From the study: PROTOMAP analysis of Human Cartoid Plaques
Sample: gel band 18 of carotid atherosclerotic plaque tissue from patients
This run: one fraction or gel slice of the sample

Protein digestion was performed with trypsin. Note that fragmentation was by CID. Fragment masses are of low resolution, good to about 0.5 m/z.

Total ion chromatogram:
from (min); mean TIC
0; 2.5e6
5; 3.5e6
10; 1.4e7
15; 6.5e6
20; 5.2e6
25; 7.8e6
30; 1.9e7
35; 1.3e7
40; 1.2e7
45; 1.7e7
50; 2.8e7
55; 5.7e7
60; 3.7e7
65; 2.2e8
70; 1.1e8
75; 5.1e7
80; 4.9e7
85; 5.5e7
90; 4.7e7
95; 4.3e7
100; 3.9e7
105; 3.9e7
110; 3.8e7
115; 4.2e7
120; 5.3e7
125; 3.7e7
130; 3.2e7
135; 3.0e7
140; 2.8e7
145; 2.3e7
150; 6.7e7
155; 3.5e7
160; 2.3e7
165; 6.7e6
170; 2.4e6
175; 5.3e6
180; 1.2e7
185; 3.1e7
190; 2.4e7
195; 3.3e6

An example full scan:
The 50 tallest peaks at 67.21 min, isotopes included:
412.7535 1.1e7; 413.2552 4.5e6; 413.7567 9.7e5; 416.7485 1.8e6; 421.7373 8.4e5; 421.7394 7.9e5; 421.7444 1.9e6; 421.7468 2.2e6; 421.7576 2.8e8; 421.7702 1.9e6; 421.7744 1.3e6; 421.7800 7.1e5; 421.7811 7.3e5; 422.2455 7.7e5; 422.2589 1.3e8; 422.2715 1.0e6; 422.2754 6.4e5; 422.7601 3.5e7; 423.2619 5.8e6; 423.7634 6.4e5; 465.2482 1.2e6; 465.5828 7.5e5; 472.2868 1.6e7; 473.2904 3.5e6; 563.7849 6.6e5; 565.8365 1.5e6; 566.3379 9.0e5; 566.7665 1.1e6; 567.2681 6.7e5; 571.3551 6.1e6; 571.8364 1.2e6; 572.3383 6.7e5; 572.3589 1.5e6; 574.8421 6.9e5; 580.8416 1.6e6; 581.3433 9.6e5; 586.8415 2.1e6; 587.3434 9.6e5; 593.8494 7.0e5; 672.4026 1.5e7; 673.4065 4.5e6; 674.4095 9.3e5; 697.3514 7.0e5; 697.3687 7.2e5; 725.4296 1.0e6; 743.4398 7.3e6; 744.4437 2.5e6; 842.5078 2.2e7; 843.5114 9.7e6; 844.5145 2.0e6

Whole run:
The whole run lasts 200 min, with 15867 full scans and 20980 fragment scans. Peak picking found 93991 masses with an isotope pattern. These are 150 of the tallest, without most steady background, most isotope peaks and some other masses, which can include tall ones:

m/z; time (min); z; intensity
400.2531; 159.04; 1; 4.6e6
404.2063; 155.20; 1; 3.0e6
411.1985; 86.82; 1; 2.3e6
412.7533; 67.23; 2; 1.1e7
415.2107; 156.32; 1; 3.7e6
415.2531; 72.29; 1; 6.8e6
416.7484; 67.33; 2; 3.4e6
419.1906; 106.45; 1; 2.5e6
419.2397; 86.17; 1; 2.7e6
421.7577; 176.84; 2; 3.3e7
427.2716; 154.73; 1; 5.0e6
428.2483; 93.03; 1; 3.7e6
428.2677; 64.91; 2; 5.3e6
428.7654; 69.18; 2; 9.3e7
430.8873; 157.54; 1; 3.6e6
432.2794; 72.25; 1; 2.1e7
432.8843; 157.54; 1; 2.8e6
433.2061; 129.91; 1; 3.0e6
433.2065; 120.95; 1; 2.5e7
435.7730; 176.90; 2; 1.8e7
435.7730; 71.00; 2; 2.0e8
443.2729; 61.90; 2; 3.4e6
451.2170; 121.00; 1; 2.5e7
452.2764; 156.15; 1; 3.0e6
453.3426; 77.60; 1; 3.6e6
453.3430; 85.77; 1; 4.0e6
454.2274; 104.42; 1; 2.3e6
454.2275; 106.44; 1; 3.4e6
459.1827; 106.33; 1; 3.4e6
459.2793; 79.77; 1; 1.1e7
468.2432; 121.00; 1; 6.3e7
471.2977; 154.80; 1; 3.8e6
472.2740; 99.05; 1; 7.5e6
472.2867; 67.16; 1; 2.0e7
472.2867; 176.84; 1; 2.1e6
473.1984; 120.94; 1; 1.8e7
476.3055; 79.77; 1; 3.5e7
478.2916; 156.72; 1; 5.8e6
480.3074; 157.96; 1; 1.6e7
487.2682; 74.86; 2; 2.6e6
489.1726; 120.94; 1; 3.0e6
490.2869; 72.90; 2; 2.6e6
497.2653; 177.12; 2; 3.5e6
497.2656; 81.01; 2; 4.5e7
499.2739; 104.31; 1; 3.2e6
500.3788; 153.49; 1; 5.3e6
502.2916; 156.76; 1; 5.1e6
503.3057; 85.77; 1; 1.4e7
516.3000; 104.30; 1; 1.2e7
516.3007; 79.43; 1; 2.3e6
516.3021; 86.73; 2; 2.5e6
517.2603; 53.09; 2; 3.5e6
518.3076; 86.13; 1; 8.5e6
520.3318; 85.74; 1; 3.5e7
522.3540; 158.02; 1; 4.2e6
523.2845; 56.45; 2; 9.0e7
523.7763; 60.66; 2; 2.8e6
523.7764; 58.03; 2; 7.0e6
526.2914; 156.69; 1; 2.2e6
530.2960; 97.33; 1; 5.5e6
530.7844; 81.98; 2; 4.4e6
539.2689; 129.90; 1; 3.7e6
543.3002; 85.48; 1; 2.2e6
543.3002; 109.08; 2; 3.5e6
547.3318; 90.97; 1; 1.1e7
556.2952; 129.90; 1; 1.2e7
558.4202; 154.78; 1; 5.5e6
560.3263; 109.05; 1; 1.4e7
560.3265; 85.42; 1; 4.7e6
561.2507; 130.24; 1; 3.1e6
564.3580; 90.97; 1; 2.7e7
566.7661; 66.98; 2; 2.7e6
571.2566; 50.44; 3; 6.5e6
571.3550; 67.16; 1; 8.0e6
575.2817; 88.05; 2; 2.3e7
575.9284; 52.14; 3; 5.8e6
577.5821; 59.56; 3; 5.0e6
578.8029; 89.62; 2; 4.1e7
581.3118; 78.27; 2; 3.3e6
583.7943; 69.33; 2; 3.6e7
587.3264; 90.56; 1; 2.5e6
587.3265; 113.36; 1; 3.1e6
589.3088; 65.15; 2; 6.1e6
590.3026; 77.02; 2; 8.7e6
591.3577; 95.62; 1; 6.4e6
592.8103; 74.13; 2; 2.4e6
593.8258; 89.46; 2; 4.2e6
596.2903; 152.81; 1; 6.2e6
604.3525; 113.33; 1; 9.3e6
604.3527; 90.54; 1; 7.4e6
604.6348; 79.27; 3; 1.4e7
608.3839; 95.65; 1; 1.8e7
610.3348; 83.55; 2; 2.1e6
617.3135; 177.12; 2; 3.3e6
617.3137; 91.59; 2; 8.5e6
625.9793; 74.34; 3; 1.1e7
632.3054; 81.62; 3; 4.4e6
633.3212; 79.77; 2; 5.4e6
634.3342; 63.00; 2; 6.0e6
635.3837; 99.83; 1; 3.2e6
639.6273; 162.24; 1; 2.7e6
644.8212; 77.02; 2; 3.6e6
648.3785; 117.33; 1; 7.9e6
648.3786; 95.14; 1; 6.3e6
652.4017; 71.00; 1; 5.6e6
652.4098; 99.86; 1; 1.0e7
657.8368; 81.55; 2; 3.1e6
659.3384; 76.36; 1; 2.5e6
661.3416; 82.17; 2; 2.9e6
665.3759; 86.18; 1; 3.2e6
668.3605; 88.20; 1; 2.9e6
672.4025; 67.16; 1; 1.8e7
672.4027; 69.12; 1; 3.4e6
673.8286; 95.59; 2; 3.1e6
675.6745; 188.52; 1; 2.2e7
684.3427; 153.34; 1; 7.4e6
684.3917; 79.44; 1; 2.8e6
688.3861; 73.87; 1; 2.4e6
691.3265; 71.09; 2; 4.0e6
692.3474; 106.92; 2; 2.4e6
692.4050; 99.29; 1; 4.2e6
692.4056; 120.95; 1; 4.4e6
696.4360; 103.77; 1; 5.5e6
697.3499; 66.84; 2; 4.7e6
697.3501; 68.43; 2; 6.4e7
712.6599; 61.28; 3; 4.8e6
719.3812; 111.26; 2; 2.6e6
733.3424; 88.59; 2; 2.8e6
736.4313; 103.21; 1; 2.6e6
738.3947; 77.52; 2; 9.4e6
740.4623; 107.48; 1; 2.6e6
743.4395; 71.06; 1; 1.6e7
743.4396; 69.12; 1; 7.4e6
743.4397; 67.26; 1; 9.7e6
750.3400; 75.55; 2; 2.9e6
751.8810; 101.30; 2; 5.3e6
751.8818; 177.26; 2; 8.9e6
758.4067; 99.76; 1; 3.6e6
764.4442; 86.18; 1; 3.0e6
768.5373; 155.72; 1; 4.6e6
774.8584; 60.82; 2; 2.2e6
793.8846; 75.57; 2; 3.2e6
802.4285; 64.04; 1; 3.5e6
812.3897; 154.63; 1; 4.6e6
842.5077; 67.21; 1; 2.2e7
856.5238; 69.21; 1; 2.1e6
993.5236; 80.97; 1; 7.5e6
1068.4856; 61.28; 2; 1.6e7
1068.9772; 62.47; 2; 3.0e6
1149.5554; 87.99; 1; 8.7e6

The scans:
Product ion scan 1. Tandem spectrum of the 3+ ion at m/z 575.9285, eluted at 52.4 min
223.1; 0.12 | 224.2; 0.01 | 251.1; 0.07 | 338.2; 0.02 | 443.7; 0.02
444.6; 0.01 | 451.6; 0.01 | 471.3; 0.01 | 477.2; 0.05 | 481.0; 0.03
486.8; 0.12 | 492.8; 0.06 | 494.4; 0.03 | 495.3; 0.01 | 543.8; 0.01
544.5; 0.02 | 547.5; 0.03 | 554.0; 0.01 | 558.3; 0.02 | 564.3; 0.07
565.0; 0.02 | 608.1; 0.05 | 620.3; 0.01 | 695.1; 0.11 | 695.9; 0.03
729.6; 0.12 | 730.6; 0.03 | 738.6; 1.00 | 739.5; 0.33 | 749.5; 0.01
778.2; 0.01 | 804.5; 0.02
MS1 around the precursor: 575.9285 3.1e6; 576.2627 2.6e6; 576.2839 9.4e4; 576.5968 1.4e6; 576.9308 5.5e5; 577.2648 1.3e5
Proposed peptide: SYSC(pam)QVTHEGSTVEK
Assignment confidence: high
Source protein: Immunoglobulin lambda constant 2 (IGLC2, P0DOY2) (or a close relative)
Annotated peaks:
mz,ion
223.1,a2
251.1,b2
486.8,y13-H2O 3+
492.8,y13 3+
494.4,y9 2+
608.1,y11 2+
695.1,y12 2+
729.6,y13-H2O 2+
738.6,y13 2+

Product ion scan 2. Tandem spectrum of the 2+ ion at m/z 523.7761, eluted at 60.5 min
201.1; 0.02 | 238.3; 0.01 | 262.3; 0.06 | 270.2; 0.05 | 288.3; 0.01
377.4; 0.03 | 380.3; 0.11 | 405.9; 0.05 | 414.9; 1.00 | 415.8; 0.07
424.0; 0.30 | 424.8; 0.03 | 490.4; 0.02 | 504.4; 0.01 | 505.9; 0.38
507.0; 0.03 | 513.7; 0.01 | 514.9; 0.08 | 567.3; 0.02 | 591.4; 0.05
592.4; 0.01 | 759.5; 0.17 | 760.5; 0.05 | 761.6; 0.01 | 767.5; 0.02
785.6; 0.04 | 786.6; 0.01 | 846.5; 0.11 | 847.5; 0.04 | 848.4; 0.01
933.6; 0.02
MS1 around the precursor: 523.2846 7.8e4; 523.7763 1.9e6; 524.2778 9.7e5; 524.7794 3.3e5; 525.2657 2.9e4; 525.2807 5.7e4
Proposed peptide: LSSPATLN(deam)SR
Assignment confidence: very high
Source protein: Trypsin (P00761, Sus scrofa), a common contaminant
Annotated peaks:
mz,ion
262.3,y2
270.2,b3-H2O
288.3,b3
377.4,y3
380.3,y7 2+
414.9,y8-H2O 2+
424.0,y8 2+
490.4,y4
514.9,parent-H2O 2+
591.4,y5
592.4,y5 13C
759.5,y7
760.5,y7 13C
767.5,b8-H2O
785.6,b8
786.6,b8 13C
846.5,y8
847.5,y8 13C

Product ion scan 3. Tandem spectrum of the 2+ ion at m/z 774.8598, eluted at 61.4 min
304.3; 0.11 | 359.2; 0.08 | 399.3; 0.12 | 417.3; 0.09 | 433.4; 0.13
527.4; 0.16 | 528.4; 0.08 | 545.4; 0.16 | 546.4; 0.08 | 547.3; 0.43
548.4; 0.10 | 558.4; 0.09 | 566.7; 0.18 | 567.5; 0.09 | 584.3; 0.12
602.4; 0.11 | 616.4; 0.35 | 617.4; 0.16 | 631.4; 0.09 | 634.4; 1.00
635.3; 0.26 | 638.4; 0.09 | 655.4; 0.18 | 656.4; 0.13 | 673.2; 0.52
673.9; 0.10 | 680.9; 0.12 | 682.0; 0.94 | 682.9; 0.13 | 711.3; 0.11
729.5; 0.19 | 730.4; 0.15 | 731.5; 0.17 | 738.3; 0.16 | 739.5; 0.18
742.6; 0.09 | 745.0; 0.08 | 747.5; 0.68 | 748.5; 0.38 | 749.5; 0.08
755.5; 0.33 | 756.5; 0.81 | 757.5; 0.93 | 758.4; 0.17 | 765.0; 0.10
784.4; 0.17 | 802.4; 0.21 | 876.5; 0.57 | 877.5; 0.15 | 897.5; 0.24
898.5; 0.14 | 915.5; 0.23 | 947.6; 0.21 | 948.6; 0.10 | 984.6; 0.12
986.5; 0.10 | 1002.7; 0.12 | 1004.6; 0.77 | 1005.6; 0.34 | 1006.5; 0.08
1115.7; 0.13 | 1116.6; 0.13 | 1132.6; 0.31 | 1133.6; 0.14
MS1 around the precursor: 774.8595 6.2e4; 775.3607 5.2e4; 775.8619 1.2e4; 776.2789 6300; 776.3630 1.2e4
Proposed peptide: SVTEQGAELSNEER
Assignment confidence: very high
Source protein: 14-3-3 protein zeta/delta (YWHAZ, P63104)
Annotated peaks:
mz,ion
304.3,y2
399.3,b4-H2O
417.3,b4
433.4,y3
527.4,b5-H2O
545.4,b5
547.3,y4
548.4,y4 13C
584.3,b6-H2O
602.4,b6
631.4,y11 2+
634.4,y5
635.3,y5 13C
655.4,b7-H2O
682.0,y12 2+
729.5,y6-H2O
731.5,y13 2+
747.5,y6
748.5,y6 13C
784.4,b8-H2O
802.4,b8
876.5,y7
877.5,y7 13C
897.5,b9-H2O
915.5,b9
947.6,y8
948.6,y8 13C
986.5,y9-H2O
1002.7,b10
1004.6,y9
1005.6,y9 13C
1132.6,y10
1133.6,y10 13C

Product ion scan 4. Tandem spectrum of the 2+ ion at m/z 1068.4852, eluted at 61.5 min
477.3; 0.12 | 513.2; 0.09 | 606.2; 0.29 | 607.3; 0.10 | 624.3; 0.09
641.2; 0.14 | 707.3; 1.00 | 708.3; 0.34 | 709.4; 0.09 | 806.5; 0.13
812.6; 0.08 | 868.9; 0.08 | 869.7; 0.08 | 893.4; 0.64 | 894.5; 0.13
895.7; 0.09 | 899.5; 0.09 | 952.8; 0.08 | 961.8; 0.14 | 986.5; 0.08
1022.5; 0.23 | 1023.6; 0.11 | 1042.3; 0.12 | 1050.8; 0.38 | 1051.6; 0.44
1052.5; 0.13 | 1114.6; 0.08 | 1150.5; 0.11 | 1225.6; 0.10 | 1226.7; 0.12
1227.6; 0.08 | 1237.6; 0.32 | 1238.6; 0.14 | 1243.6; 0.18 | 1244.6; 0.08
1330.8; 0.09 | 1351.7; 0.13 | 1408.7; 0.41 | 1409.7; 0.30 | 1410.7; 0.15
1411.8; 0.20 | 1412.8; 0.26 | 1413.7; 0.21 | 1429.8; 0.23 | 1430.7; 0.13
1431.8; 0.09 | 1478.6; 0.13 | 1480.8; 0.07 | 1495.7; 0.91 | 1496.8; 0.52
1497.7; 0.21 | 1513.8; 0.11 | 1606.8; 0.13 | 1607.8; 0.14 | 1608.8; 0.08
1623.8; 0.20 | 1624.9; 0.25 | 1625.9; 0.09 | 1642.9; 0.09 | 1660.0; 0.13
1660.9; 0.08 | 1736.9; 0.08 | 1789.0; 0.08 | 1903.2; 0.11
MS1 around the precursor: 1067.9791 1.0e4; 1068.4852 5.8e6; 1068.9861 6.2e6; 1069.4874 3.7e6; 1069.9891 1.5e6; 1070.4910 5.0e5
Proposed peptide: VDNALQSGNSQESVTEQDSK
Assignment confidence: very high
Source protein: Immunoglobulin kappa light chain (P0DOX7) (or a close relative)
Annotated peaks:
mz,ion
477.3,y4
513.2,b5
606.2,y5
607.3,y5 13C
624.3,b6-NH3
641.2,b6
707.3,y6
708.3,y6 13C
806.5,y7
812.6,y15 2+
868.9,y16 2+
893.4,y8
894.5,y8 13C
899.5,b9
961.8,y18 2+
986.5,b10
1022.5,y9
1023.6,y9 13C
1114.6,b11
1150.5,y10
1225.6,b12-H2O
1226.7,b12-NH3
1227.6,b12-NH3 13C
1237.6,y11
1238.6,y11 13C
1243.6,b12
1244.6,b12 13C
1351.7,y12
1408.7,y13
1409.7,y13 13C
1412.8,b14-NH3
1413.7,b14-NH3 13C
1429.8,b14
1430.7,b14 13C
1478.6,y14-NH3
1495.7,y14
1496.8,y14 13C
1513.8,b15-NH3
1606.8,y15-NH3
1607.8,y15-NH3 13C
1623.8,y15
1624.9,y15 13C
1642.9,b16-NH3
1736.9,y16

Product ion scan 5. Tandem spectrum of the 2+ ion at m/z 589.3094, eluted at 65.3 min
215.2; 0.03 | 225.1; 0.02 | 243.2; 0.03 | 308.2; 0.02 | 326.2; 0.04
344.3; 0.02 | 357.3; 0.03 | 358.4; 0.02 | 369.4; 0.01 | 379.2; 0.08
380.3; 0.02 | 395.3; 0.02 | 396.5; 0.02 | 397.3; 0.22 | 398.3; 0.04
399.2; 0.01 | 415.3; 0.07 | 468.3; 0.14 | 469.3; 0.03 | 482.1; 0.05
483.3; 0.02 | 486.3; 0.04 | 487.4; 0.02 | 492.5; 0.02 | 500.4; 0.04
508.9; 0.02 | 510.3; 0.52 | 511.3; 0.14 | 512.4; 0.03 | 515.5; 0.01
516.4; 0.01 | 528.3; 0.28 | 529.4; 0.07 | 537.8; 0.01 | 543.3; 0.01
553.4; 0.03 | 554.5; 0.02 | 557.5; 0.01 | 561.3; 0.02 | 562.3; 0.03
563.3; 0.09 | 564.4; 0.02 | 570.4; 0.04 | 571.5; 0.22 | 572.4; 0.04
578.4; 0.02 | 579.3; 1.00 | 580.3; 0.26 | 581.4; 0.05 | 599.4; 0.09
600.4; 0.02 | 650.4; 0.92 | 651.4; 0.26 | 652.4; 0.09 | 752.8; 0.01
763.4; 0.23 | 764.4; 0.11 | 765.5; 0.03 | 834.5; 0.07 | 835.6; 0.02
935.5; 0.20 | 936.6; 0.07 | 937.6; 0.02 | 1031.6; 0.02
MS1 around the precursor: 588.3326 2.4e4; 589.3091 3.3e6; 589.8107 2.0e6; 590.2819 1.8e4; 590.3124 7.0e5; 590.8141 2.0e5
Proposed peptide: EITALAPSTM(ox)K
Assignment confidence: very high
Source protein: Actin, cytoplasmic 1 (ACTB, P60709) (or a close relative)
Annotated peaks:
mz,ion
215.2,a2
243.2,b2
326.2,b3-H2O
344.3,b3
395.3,y3
397.3,b4-H2O
398.3,b4-H2O 13C
415.3,b4
468.3,y9 2+
482.1,y4
500.4,a5
510.3,b5-H2O
511.3,b5-H2O 13C
528.3,b5
529.4,b5 13C
561.3,y5-H2O
562.3,y5-NH3
571.5,a6
579.3,y5
599.4,b6
600.4,b6 13C
650.4,y6
651.4,y6 13C
763.4,y7
764.4,y7 13C
834.5,y8
835.6,y8 13C
935.5,y9
936.6,y9 13C

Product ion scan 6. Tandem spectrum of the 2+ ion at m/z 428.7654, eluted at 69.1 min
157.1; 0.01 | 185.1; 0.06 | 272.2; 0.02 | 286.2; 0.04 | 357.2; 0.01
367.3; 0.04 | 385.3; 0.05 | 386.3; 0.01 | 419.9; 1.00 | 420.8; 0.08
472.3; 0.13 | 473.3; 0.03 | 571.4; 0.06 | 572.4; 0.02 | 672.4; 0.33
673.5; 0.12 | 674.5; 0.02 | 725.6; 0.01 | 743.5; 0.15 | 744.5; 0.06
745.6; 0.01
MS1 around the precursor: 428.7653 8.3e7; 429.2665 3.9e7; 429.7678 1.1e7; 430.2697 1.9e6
Proposed peptide: VTIASLPR
Assignment confidence: moderate
Source protein: Inositol 1,4,5-triphosphate receptor associated 2 (IRAG2, Q12912), if the peptide is right
Annotated peaks:
mz,ion
157.1,y1-H2O
272.2,y2
286.2,a3
419.9,parent-H2O 2+
472.3,y4 or b5

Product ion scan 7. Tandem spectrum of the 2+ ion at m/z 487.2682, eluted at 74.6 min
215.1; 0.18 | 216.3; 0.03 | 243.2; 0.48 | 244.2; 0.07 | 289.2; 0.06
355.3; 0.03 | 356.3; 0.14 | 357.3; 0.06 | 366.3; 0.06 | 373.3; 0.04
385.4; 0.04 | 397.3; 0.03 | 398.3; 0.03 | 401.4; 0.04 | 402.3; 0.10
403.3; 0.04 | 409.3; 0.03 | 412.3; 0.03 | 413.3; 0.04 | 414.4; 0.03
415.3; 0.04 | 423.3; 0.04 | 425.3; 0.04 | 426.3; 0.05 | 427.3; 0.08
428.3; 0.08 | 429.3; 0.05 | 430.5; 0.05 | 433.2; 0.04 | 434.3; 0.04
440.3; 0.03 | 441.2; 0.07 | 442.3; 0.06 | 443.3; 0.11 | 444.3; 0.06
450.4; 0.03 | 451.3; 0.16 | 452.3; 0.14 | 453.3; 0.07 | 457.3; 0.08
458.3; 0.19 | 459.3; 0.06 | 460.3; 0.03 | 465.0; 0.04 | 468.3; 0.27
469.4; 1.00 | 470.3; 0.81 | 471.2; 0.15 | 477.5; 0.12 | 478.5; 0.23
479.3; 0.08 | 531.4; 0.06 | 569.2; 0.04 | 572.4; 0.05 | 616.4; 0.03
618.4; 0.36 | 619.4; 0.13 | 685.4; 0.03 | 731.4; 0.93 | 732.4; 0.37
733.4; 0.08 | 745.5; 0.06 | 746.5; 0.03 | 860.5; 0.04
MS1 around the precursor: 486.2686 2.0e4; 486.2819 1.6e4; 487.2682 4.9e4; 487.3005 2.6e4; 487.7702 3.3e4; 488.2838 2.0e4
Proposed peptide: IEISELNR
Assignment confidence: very high
Source protein: Keratin, type II cytoskeletal 1 (KRT1, P04264) (or a close relative), a common contaminant
Annotated peaks:
mz,ion
215.1,a2
243.2,b2
289.2,y2
356.3,b3
385.4,y3-NH3
402.3,y3
403.3,y3 13C
415.3,a4
425.3,b4-H2O
443.3,b4
478.5,parent-H2O 2+
531.4,y4
572.4,b5
618.4,y5
619.4,y5 13C
685.4,b6
731.4,y6
732.4,y6 13C
860.5,y7

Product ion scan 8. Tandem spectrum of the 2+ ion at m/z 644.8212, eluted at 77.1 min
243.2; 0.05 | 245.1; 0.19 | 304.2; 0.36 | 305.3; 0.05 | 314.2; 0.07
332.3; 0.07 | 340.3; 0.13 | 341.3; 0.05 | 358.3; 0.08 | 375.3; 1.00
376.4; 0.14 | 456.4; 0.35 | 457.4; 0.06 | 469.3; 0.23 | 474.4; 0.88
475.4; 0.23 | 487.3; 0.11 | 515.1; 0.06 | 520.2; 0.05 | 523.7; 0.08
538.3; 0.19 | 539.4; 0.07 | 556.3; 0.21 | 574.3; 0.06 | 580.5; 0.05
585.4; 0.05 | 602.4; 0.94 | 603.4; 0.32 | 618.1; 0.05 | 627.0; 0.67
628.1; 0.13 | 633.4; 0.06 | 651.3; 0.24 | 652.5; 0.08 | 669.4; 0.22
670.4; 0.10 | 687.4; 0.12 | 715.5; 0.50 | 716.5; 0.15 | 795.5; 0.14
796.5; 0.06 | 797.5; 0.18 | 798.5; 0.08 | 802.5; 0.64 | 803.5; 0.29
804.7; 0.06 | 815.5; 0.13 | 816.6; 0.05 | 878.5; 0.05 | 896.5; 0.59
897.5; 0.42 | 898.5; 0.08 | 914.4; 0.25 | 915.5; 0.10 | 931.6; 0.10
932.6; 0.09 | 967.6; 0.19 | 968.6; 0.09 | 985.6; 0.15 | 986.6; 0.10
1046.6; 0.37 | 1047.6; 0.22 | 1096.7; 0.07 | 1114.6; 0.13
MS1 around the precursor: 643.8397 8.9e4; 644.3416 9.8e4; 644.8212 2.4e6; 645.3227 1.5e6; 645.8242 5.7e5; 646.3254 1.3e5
Proposed peptide: ELDESLQVAER
Assignment confidence: very high
Source protein: Clusterin (CLU, P10909)
Annotated peaks:
mz,ion
243.2,b2
304.2,y2
340.3,b3-H2O
375.3,y3
376.4,y3 13C
456.4,y4-H2O
469.3,b4-H2O
474.4,y4
475.4,y4 13C
487.3,b4
523.7,y9 2+
556.3,b5-H2O
574.3,b5
580.5,y10 2+
585.4,y5-NH3
602.4,y5
603.4,y5 13C
669.4,b6-H2O
670.4,b6-H2O 13C
687.4,b6
715.5,y6
716.5,y6 13C
797.5,b7-H2O
798.5,b7-H2O 13C
802.5,y7
803.5,y7 13C
815.5,b7
816.6,b7 13C
896.5,b8-H2O
897.5,b8-H2O 13C
914.4,b8
915.5,b8 13C
931.6,y8
967.6,b9-H2O
968.6,b9-H2O 13C
985.6,b9
986.6,b9 13C
1046.6,y9
1047.6,y9 13C
1096.7,b10-H2O
1114.6,b10

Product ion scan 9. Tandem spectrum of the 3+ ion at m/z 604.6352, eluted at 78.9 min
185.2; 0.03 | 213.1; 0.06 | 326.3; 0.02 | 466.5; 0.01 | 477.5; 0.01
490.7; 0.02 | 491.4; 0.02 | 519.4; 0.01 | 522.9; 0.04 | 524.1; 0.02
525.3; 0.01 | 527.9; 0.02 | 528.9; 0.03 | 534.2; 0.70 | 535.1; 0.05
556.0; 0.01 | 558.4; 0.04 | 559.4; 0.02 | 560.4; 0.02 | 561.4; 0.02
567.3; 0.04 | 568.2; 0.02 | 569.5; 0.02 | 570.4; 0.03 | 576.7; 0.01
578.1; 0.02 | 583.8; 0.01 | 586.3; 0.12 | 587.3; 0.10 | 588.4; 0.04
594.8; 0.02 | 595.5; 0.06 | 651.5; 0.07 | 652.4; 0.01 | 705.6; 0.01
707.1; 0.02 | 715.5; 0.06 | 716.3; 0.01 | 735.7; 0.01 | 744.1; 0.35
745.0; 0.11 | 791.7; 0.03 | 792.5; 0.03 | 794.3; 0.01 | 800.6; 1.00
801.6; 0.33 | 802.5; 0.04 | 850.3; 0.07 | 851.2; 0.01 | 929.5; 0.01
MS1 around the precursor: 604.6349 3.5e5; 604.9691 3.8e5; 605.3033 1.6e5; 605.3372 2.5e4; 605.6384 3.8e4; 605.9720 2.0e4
Proposed peptide: IVLGQEQDSYGGKFDR
Assignment confidence: very high
Source protein: Serum amyloid P-component (APCS, P02743)
Annotated peaks:
mz,ion
185.2,a2
213.1,b2
326.3,b3
522.9,y9 2+
534.2,y14 3+
558.4,b10-H2O 2+
586.3,y10 2+ or b11-H2O 2+
651.5,y11 2+
715.5,y12 2+
744.1,y13 2+
800.6,y14 2+

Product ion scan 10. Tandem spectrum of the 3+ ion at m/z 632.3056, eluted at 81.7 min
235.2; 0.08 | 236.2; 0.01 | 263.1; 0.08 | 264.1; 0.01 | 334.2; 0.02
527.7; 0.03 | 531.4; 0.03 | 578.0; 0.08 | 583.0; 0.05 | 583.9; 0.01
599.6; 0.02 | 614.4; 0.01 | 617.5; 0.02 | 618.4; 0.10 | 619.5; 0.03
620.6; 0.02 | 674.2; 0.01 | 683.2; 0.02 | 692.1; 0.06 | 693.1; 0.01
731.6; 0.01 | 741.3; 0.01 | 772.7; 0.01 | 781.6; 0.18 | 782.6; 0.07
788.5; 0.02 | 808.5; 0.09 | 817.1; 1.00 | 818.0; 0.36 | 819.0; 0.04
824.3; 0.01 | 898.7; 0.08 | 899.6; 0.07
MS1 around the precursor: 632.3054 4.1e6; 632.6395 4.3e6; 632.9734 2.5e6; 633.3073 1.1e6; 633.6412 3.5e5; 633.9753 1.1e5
Proposed peptide: TPSSASTVSVGSSETRGER
Assignment confidence: low
Source protein: Tumor protein 63 (TP63, Q9H3D4), if the peptide is right
Annotated peaks:
mz,ion
583.0,y11 2+
618.4,y5
619.5,y5 13C

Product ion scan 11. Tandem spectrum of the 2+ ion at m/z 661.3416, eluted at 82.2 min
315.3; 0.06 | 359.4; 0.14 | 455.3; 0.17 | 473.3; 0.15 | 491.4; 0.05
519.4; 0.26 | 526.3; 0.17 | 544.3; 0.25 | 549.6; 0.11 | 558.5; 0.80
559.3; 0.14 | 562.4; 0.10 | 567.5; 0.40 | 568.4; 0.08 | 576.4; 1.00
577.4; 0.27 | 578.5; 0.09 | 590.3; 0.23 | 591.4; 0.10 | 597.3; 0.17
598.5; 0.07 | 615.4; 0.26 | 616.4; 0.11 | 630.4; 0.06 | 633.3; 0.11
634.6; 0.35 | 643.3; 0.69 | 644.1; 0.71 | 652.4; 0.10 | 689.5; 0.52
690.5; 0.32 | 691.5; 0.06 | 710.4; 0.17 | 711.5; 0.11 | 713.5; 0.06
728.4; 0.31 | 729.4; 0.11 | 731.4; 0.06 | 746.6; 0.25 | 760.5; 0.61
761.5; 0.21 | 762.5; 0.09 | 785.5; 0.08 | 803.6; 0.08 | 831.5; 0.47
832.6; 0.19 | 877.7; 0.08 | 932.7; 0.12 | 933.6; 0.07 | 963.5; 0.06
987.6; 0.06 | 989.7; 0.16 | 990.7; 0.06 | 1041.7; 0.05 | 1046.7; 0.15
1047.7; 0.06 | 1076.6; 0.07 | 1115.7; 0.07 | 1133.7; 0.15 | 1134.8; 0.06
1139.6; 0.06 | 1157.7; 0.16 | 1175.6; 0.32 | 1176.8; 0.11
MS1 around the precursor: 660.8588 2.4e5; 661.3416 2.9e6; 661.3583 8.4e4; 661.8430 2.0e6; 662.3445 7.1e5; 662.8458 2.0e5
Proposed peptide: STSGGTAALGC(cam)LVK
Assignment confidence: very high
Source protein: Immunoglobulin gamma-1 heavy chain (P0DOX5) (or a close relative)
Annotated peaks:
mz,ion
315.3,b4-H2O
359.4,y3
473.3,b6-H2O
491.4,b6
519.4,y4
544.3,b7-H2O
562.4,b7
567.5,y12 2+
576.4,y5
577.4,y5 13C
615.4,b8-H2O
616.4,b8-H2O 13C
633.3,b8
652.4,parent-H2O 2+
689.5,y6
728.4,b9-H2O
729.4,b9-H2O 13C
746.6,b9
760.5,y7
761.5,y7 13C
785.5,b10-H2O
803.6,b10
831.5,y8
832.6,y8 13C
932.7,y9
933.6,y9 13C
963.5,b11
989.7,y10
990.7,y10 13C
1046.7,y11
1047.7,y11 13C
1076.6,b12
1115.7,y12-H2O
1133.7,y12
1134.8,y12 13C
1157.7,b13-H2O
1175.6,b13
1176.8,b13 13C

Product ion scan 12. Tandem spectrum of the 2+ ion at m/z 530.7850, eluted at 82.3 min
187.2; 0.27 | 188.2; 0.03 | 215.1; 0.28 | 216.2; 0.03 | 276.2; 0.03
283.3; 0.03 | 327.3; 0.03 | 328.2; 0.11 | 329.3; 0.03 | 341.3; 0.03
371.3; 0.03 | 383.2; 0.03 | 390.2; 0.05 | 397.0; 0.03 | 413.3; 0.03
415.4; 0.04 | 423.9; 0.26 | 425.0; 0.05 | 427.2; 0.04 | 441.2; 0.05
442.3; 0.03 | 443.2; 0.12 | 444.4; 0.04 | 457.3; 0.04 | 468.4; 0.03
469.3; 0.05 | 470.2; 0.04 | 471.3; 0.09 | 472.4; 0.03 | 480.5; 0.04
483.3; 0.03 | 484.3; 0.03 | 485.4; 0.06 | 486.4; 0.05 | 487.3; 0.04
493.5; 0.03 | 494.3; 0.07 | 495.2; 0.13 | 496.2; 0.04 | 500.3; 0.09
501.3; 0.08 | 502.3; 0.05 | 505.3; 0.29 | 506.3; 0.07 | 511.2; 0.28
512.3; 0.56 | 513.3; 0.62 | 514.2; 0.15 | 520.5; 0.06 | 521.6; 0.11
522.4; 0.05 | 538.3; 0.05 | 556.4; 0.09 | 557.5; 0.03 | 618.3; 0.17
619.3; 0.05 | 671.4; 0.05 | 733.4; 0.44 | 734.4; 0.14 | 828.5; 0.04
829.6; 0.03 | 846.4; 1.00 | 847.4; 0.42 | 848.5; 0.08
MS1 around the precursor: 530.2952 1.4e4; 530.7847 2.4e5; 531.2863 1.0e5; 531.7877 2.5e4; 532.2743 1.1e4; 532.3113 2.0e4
Proposed peptide: TLLDIDNTR
Assignment confidence: very high
Source protein: Keratin, type I cytoskeletal 9 (KRT9, P35527) (or a close relative), a common contaminant
Annotated peaks:
mz,ion
187.2,a2
215.1,b2
276.2,y2
328.2,b3
390.2,y3
423.9,y7 2+
443.2,b4
444.4,b4 13C
471.3,y8-H2O 2+
505.3,y4
506.3,y4 13C
521.6,parent-H2O 2+
538.3,b5-H2O
556.4,b5
557.5,b5 13C
618.3,y5
619.3,y5 13C
671.4,b6
733.4,y6
734.4,y6 13C
828.5,y7-H2O
846.4,y7
847.4,y7 13C

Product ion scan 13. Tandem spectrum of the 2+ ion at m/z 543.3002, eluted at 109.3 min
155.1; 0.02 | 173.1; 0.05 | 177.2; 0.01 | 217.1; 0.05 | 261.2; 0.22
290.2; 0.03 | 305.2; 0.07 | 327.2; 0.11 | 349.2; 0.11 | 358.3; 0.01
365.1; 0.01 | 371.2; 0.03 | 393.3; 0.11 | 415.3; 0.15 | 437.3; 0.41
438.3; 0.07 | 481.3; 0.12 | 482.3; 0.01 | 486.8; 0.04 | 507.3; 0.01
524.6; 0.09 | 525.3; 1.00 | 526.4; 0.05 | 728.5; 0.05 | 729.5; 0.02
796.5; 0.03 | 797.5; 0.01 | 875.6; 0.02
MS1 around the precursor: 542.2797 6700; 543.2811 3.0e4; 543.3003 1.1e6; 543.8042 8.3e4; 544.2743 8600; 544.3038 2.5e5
Proposed peptide: LPFPIIDDR
Assignment confidence: high
Source protein: Peroxiredoxin-6 (PRDX6, P30041)
Annotated peaks:
mz,ion
290.2,y2
358.3,b3
437.3,b4-H2O
486.8,y8 2+
728.5,y6
729.5,y6 13C
796.5,b7
797.5,b7 13C

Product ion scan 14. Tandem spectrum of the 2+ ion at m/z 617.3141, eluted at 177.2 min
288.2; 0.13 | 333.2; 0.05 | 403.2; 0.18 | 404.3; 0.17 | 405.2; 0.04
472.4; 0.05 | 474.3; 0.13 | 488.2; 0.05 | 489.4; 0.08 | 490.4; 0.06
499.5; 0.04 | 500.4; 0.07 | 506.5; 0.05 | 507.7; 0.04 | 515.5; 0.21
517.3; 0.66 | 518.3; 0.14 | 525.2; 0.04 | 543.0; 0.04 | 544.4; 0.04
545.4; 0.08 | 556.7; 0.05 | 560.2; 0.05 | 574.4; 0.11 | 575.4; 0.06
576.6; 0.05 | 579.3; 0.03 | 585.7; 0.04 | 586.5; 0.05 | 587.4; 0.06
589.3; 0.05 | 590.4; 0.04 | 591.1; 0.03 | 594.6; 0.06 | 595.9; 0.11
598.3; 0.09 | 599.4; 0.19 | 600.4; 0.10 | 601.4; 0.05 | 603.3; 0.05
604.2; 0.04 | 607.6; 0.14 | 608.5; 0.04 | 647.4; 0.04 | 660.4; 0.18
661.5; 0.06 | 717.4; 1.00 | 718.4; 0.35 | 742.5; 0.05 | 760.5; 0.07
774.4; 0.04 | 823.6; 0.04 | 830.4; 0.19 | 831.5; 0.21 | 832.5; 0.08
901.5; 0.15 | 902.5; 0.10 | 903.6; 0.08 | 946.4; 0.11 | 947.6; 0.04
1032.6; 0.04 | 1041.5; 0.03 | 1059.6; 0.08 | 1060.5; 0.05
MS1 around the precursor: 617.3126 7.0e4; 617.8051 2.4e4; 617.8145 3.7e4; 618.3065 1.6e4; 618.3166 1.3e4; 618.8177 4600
Proposed peptide: GFQALGDAADIR
Assignment confidence: very high
Source protein: Metalloproteinase inhibitor 1 (TIMP1, P01033)
Annotated peaks:
mz,ion
288.2,y2
333.2,b3
403.2,y3
404.3,b4
405.2,b4 13C
474.3,y4
489.4,a5
500.4,b5-NH3
515.5,y10 2+
517.3,b5
518.3,b5 13C
545.4,y5
574.4,b6
660.4,y6
661.5,y6 13C
717.4,y7
718.4,y7 13C
742.5,b8-H2O
760.5,b8
830.4,y8
831.5,b9
832.5,b9 13C
901.5,y9
902.5,y9 13C
946.4,b10
947.6,b10 13C
1041.5,b11-H2O
1059.6,b11
1060.5,b11 13C

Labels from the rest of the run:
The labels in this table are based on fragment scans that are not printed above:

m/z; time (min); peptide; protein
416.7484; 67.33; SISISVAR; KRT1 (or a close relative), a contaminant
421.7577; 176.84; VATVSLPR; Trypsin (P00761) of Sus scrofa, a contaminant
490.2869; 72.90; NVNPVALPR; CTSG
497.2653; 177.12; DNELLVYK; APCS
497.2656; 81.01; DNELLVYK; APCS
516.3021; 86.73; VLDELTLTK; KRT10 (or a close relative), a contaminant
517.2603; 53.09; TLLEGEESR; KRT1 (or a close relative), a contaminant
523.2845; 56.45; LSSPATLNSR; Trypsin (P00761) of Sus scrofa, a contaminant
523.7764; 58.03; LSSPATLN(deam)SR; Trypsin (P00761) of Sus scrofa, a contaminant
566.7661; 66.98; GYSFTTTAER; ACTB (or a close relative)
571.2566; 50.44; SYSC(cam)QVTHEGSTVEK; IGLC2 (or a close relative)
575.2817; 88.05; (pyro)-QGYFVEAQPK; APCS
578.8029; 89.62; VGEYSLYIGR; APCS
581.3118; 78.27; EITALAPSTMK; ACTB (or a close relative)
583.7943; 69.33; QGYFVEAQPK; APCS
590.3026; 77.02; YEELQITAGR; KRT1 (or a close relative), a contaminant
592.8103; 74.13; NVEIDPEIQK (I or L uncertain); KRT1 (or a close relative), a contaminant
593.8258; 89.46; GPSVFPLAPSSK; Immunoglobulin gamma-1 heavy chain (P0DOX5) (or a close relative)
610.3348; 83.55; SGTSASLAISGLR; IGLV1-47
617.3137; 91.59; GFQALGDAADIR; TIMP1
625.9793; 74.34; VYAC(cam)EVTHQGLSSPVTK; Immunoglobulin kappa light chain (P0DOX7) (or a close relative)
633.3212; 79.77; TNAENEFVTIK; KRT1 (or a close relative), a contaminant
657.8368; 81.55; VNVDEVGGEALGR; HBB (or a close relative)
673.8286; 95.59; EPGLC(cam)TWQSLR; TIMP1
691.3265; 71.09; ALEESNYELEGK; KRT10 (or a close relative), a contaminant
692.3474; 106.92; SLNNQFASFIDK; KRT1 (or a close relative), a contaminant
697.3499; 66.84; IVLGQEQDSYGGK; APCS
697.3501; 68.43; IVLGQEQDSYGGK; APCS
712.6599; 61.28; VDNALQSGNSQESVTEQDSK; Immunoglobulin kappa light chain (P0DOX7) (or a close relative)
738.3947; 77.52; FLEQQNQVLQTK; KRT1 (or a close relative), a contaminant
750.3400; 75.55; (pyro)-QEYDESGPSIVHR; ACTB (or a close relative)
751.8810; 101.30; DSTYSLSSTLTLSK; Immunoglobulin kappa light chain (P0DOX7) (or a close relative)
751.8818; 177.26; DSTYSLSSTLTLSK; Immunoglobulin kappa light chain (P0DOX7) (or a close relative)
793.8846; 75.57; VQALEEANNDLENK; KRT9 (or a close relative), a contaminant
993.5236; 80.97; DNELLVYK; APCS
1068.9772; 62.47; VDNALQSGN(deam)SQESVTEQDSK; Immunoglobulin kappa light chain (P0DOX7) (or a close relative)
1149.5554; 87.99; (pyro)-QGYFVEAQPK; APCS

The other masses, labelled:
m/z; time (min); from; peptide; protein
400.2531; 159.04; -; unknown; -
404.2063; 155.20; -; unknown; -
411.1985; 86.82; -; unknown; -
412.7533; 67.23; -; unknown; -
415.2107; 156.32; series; probably a PEG-type polymer or detergent, in a series 44.026 Da apart in neutral mass; -
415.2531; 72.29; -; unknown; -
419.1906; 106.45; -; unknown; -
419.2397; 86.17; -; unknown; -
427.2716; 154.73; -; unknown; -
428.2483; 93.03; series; probably a PEG-type polymer or detergent, in a series 44.026 Da apart in neutral mass; -
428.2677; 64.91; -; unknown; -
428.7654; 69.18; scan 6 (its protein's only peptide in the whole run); VTIASLPR (uncertain); IRAG2, if the peptide is right (rests on one peptide)
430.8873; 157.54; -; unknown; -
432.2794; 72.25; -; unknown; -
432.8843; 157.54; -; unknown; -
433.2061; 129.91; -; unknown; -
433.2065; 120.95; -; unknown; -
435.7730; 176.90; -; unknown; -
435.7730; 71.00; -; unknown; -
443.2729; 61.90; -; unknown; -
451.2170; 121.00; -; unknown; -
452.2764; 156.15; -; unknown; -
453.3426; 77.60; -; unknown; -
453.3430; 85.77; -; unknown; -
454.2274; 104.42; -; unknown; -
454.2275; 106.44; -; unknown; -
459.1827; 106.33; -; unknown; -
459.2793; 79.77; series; probably a PEG-type polymer or detergent, in a series 44.026 Da apart in neutral mass; -
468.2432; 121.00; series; probably a PEG-type polymer or detergent, in a series 44.026 Da apart in neutral mass; -
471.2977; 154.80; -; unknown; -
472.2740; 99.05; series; probably a PEG-type polymer or detergent, in a series 44.026 Da apart in neutral mass; -
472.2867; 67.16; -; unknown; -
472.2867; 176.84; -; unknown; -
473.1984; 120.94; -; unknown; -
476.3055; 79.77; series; probably a PEG-type polymer or detergent, in a series 44.026 Da apart in neutral mass; -
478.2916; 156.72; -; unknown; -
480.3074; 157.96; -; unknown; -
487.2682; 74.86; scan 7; IEISELNR; KRT1 (or a close relative), a contaminant
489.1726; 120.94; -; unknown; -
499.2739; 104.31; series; probably a PEG-type polymer or detergent, in a series 44.026 Da apart in neutral mass; -
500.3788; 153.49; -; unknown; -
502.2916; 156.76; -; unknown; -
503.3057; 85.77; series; probably a PEG-type polymer or detergent, in a series 44.026 Da apart in neutral mass; -
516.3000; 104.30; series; probably a PEG-type polymer or detergent, in a series 44.026 Da apart in neutral mass; -
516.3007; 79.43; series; probably a PEG-type polymer or detergent, in a series 44.026 Da apart in neutral mass; -
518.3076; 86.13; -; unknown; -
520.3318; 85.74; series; probably a PEG-type polymer or detergent, in a series 44.026 Da apart in neutral mass; -
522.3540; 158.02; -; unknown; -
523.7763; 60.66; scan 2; LSSPATLN(deam)SR; Trypsin (P00761) of Sus scrofa, a contaminant
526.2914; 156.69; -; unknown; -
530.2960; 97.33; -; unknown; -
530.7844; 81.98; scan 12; TLLDIDNTR; KRT9 (or a close relative), a contaminant
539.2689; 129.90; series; probably a PEG-type polymer or detergent, in a series 44.026 Da apart in neutral mass; -
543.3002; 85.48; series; probably a PEG-type polymer or detergent, in a series 44.026 Da apart in neutral mass; -
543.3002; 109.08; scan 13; LPFPIIDDR; PRDX6
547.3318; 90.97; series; probably a PEG-type polymer or detergent, in a series 44.026 Da apart in neutral mass; -
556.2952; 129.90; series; probably a PEG-type polymer or detergent, in a series 44.026 Da apart in neutral mass; -
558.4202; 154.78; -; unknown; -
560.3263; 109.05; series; probably a PEG-type polymer or detergent, in a series 44.026 Da apart in neutral mass; -
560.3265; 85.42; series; probably a PEG-type polymer or detergent, in a series 44.026 Da apart in neutral mass; -
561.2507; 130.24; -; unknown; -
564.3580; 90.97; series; probably a PEG-type polymer or detergent, in a series 44.026 Da apart in neutral mass; -
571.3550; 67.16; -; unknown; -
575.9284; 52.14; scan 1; SYSC(pam)QVTHEGSTVEK; IGLC2 (or a close relative)
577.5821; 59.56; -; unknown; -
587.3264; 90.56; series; probably a PEG-type polymer or detergent, in a series 44.026 Da apart in neutral mass; -
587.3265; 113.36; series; probably a PEG-type polymer or detergent, in a series 44.026 Da apart in neutral mass; -
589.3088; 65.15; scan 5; EITALAPSTM(ox)K; ACTB (or a close relative)
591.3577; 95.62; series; probably a PEG-type polymer or detergent, in a series 44.026 Da apart in neutral mass; -
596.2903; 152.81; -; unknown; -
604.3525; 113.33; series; probably a PEG-type polymer or detergent, in a series 44.026 Da apart in neutral mass; -
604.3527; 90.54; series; probably a PEG-type polymer or detergent, in a series 44.026 Da apart in neutral mass; -
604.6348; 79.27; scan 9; IVLGQEQDSYGGKFDR; APCS
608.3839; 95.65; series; probably a PEG-type polymer or detergent, in a series 44.026 Da apart in neutral mass; -
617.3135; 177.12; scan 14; GFQALGDAADIR; TIMP1
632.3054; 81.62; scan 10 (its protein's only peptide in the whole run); TPSSASTVSVGSSETRGER (uncertain); TP63, if the peptide is right (rests on one peptide)
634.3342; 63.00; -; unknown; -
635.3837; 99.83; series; probably a PEG-type polymer or detergent, in a series 44.026 Da apart in neutral mass; -
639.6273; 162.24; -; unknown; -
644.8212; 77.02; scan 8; ELDESLQVAER; CLU
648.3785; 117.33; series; probably a PEG-type polymer or detergent, in a series 44.026 Da apart in neutral mass; -
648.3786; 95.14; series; probably a PEG-type polymer or detergent, in a series 44.026 Da apart in neutral mass; -
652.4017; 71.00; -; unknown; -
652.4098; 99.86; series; probably a PEG-type polymer or detergent, in a series 44.026 Da apart in neutral mass; -
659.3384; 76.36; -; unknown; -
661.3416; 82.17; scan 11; STSGGTAALGC(cam)LVK; Immunoglobulin gamma-1 heavy chain (P0DOX5) (or a close relative)
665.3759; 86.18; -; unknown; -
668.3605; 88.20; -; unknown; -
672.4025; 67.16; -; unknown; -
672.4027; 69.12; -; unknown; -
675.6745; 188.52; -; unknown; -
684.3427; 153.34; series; probably a PEG-type polymer or detergent, in a series 44.026 Da apart in neutral mass; -
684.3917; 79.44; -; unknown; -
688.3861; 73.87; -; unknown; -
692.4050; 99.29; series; probably a PEG-type polymer or detergent, in a series 44.026 Da apart in neutral mass; -
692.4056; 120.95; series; probably a PEG-type polymer or detergent, in a series 44.026 Da apart in neutral mass; -
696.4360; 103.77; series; probably a PEG-type polymer or detergent, in a series 44.026 Da apart in neutral mass; -
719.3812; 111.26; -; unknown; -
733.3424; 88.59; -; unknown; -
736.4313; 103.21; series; probably a PEG-type polymer or detergent, in a series 44.026 Da apart in neutral mass; -
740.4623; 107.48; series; probably a PEG-type polymer or detergent, in a series 44.026 Da apart in neutral mass; -
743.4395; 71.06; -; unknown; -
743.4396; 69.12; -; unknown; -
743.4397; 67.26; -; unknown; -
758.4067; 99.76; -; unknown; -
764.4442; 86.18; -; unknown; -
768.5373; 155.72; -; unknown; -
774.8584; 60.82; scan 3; SVTEQGAELSNEER; YWHAZ
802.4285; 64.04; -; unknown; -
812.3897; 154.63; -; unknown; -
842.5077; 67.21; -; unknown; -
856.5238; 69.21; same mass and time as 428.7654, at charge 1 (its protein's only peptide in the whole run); VTIASLPR (uncertain); IRAG2, if the peptide is right (rests on one peptide)
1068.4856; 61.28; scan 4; VDNALQSGNSQESVTEQDSK; Immunoglobulin kappa light chain (P0DOX7) (or a close relative)

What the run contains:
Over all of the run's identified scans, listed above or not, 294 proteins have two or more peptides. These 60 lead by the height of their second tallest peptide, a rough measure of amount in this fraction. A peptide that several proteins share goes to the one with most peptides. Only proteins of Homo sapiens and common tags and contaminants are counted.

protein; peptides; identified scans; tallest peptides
Trypsin (P00761, Sus scrofa), a common contaminant; 18; 315; 2.8e8 9.0e7 1.1e6
Serum amyloid P-component (APCS, P02743); 13; 842; 6.4e7 4.5e7 4.1e7
Immunoglobulin kappa light chain (P0DOX7) (or a close relative); 12; 231; 1.6e7 1.1e7 8.9e6
Keratin, type II cytoskeletal 1 (KRT1, P04264), a common contaminant; 36; 333; 9.4e6 8.7e6 5.4e6
Keratin, type I cytoskeletal 9 (KRT9, P35527), a common contaminant; 22; 134; 4.4e6 3.2e6 1.9e6
Metalloproteinase inhibitor 1 (TIMP1, P01033); 8; 84; 8.5e6 3.1e6 2.5e6
Actin, cytoplasmic 1 (ACTB, P60709); 15; 102; 6.1e6 2.9e6 2.7e6
Immunoglobulin gamma-1 heavy chain (P0DOX5); 9; 50; 4.2e6 2.9e6 1.7e6
Keratin, type I cytoskeletal 10 (KRT10, P13645), a common contaminant; 31; 115; 4.0e6 2.5e6 2.1e6
Cathepsin D (CTSD, P07339); 9; 42; 1.8e6 1.6e6 1.4e6
Fibronectin (FN1, P02751); 24; 156; 1.6e6 1.3e6 1.1e6
Cathepsin G (CTSG, P08311); 8; 31; 2.6e6 1.3e6 5.6e5
14-3-3 protein eta (YWHAH, Q04917); 11; 38; 1.6e6 1.2e6 1.1e6
Histone H4 (H4C1, P62805); 6; 36; 2.0e6 1.1e6 1.1e6
Clusterin (CLU, P10909); 13; 35; 3.6e6 1.1e6 4.4e5
Collagen alpha-1(XVIII) chain (COL18A1, P39060); 6; 16; 1.2e6 1.1e6 6.0e5
Actin, alpha skeletal muscle (ACTA1, P68133) (or a close relative); 3; 15; 1.3e6 1.1e6 7.0e5
14-3-3 protein zeta/delta (YWHAZ, P63104); 6; 40; 2.2e6 1.0e6 8.9e5
Hemoglobin subunit beta (HBB, P68871); 10; 34; 3.1e6 8.9e5 4.8e5
Small ribosomal subunit protein eS4, X isoform (RPS4X, P62701); 9; 27; 9.1e5 8.8e5 4.6e5
Heat shock protein beta-1 (HSPB1, P04792); 8; 32; 8.6e5 8.4e5 4.0e5
Electron transfer flavoprotein subunit beta (ETFB, P38117); 12; 26; 1.1e6 8.4e5 7.3e5
Keratin, type II cytoskeletal 2 epidermal (KRT2, P35908), a common contaminant; 17; 42; 1.1e6 8.0e5 7.4e5
ADP/ATP translocase 2 (SLC25A5, P05141); 9; 22; 1.2e6 7.5e5 6.3e5
Albumin (ALB, P02768); 21; 81; 1.6e6 7.0e5 5.5e5
Proteasome subunit alpha type-7 (PSMA7, O14818); 7; 13; 1.1e6 6.7e5 3.9e5
Complement C1q subcomponent subunit B (C1QB, P02746); 5; 18; 1.4e6 6.4e5 6.1e5
Histone H2B type 1-D (H2BC5, P58876) (or a close relative); 3; 8; 6.6e5 6.4e5 2.9e5
Mimecan (OGN, P20774); 3; 5; 9.5e5 6.4e5 3.4e5
Complement C3 (C3, P01024); 22; 56; 8.6e5 6.0e5 5.9e5
Large ribosomal subunit protein uL30 (RPL7, P18124); 7; 28; 1.4e6 5.8e5 5.0e5
Galectin-3 (LGALS3, P17931); 7; 30; 1.6e6 5.5e5 3.3e5
Large ribosomal subunit protein eL13 (RPL13, P26373); 4; 24; 6.2e5 5.4e5 2.7e5
14-3-3 protein gamma (YWHAG, P61981); 4; 12; 6.7e5 5.4e5 5.2e5
Annexin A2 (ANXA2, P07355); 11; 23; 7.7e5 5.3e5 1.6e5
Vitronectin (VTN, P04004); 8; 23; 6.5e5 5.1e5 5.1e5
Serine protease HTRA1 (HTRA1, Q92743); 10; 37; 8.9e5 4.9e5 4.4e5
Immunoglobulin kappa variable 3-20 (IGKV3-20, P01619); 4; 10; 6.7e5 4.8e5 2.1e5
Fibrinogen alpha chain (FGA, P02671); 16; 38; 4.5e5 4.4e5 4.1e5
Ras suppressor protein 1 (RSU1, Q15404); 4; 8; 7.5e5 4.4e5 3.1e5
Immunoglobulin lambda constant 2 (IGLC2, P0DOY2) (or a close relative); 4; 113; 6.5e6 4.2e5 1.8e5
Complement C1q subcomponent subunit A (C1QA, P02745); 2; 6; 6.8e5 4.2e5
Glyceraldehyde-3-phosphate dehydrogenase (GAPDH, P04406); 5; 16; 9.7e5 4.0e5 1.5e5
Large ribosomal subunit protein eL14 (RPL14, P50914); 4; 9; 5.9e5 4.0e5 1.1e5
Apolipoprotein A-I (APOA1, P02647); 10; 33; 6.7e5 3.9e5 2.6e5
Small ribosomal subunit protein eS8 (RPS8, P62241); 7; 17; 9.1e5 3.9e5 2.8e5
Calponin-3 (CNN3, Q15417); 9; 18; 6.1e5 3.8e5 1.6e5
Carbonic anhydrase 2 (CA2, P00918); 5; 15; 4.5e5 3.8e5 3.6e5
Large ribosomal subunit protein eL18 (RPL18, Q07020); 4; 7; 6.6e5 3.8e5 1.7e5
Lysozyme C (LYZ, P61626); 5; 14; 1.3e6 3.7e5 8.7e4
Apolipoprotein D (APOD, P05090); 6; 20; 3.9e5 3.5e5 1.0e5
Histone H2A type 1-B/E (H2AC4, P04908) (or a close relative); 3; 5; 1.2e6 3.5e5 7.0e4
Keratin, type II cytoskeletal 5 (KRT5, P13647), a common contaminant; 13; 44; 6.8e5 3.4e5 2.7e5
Apolipoprotein E (APOE, P02649); 11; 41; 7.3e5 3.4e5 3.3e5
Immunoglobulin lambda variable 3-9 (IGLV3-9, A0A075B6K5); 4; 16; 1.3e6 3.4e5 3.6e4
ADP/ATP translocase 3 (SLC25A6, P12236); 4; 7; 4.5e5 3.4e5 2.8e5
Immunoglobulin lambda variable 1-47 (IGLV1-47, P01700); 3; 7; 2.1e6 3.4e5 1.4e5
Enoyl-CoA hydratase, mitochondrial (ECHS1, P30084); 11; 40; 4.2e5 3.3e5 3.2e5
Adenylate kinase 2, mitochondrial (AK2, P54819); 6; 19; 4.4e5 3.3e5 1.6e5
Ubiquitin-ribosomal protein eL40 fusion protein (UBA52, P62987) (or a close relative); 3; 5; 3.9e5 3.3e5 8.0e4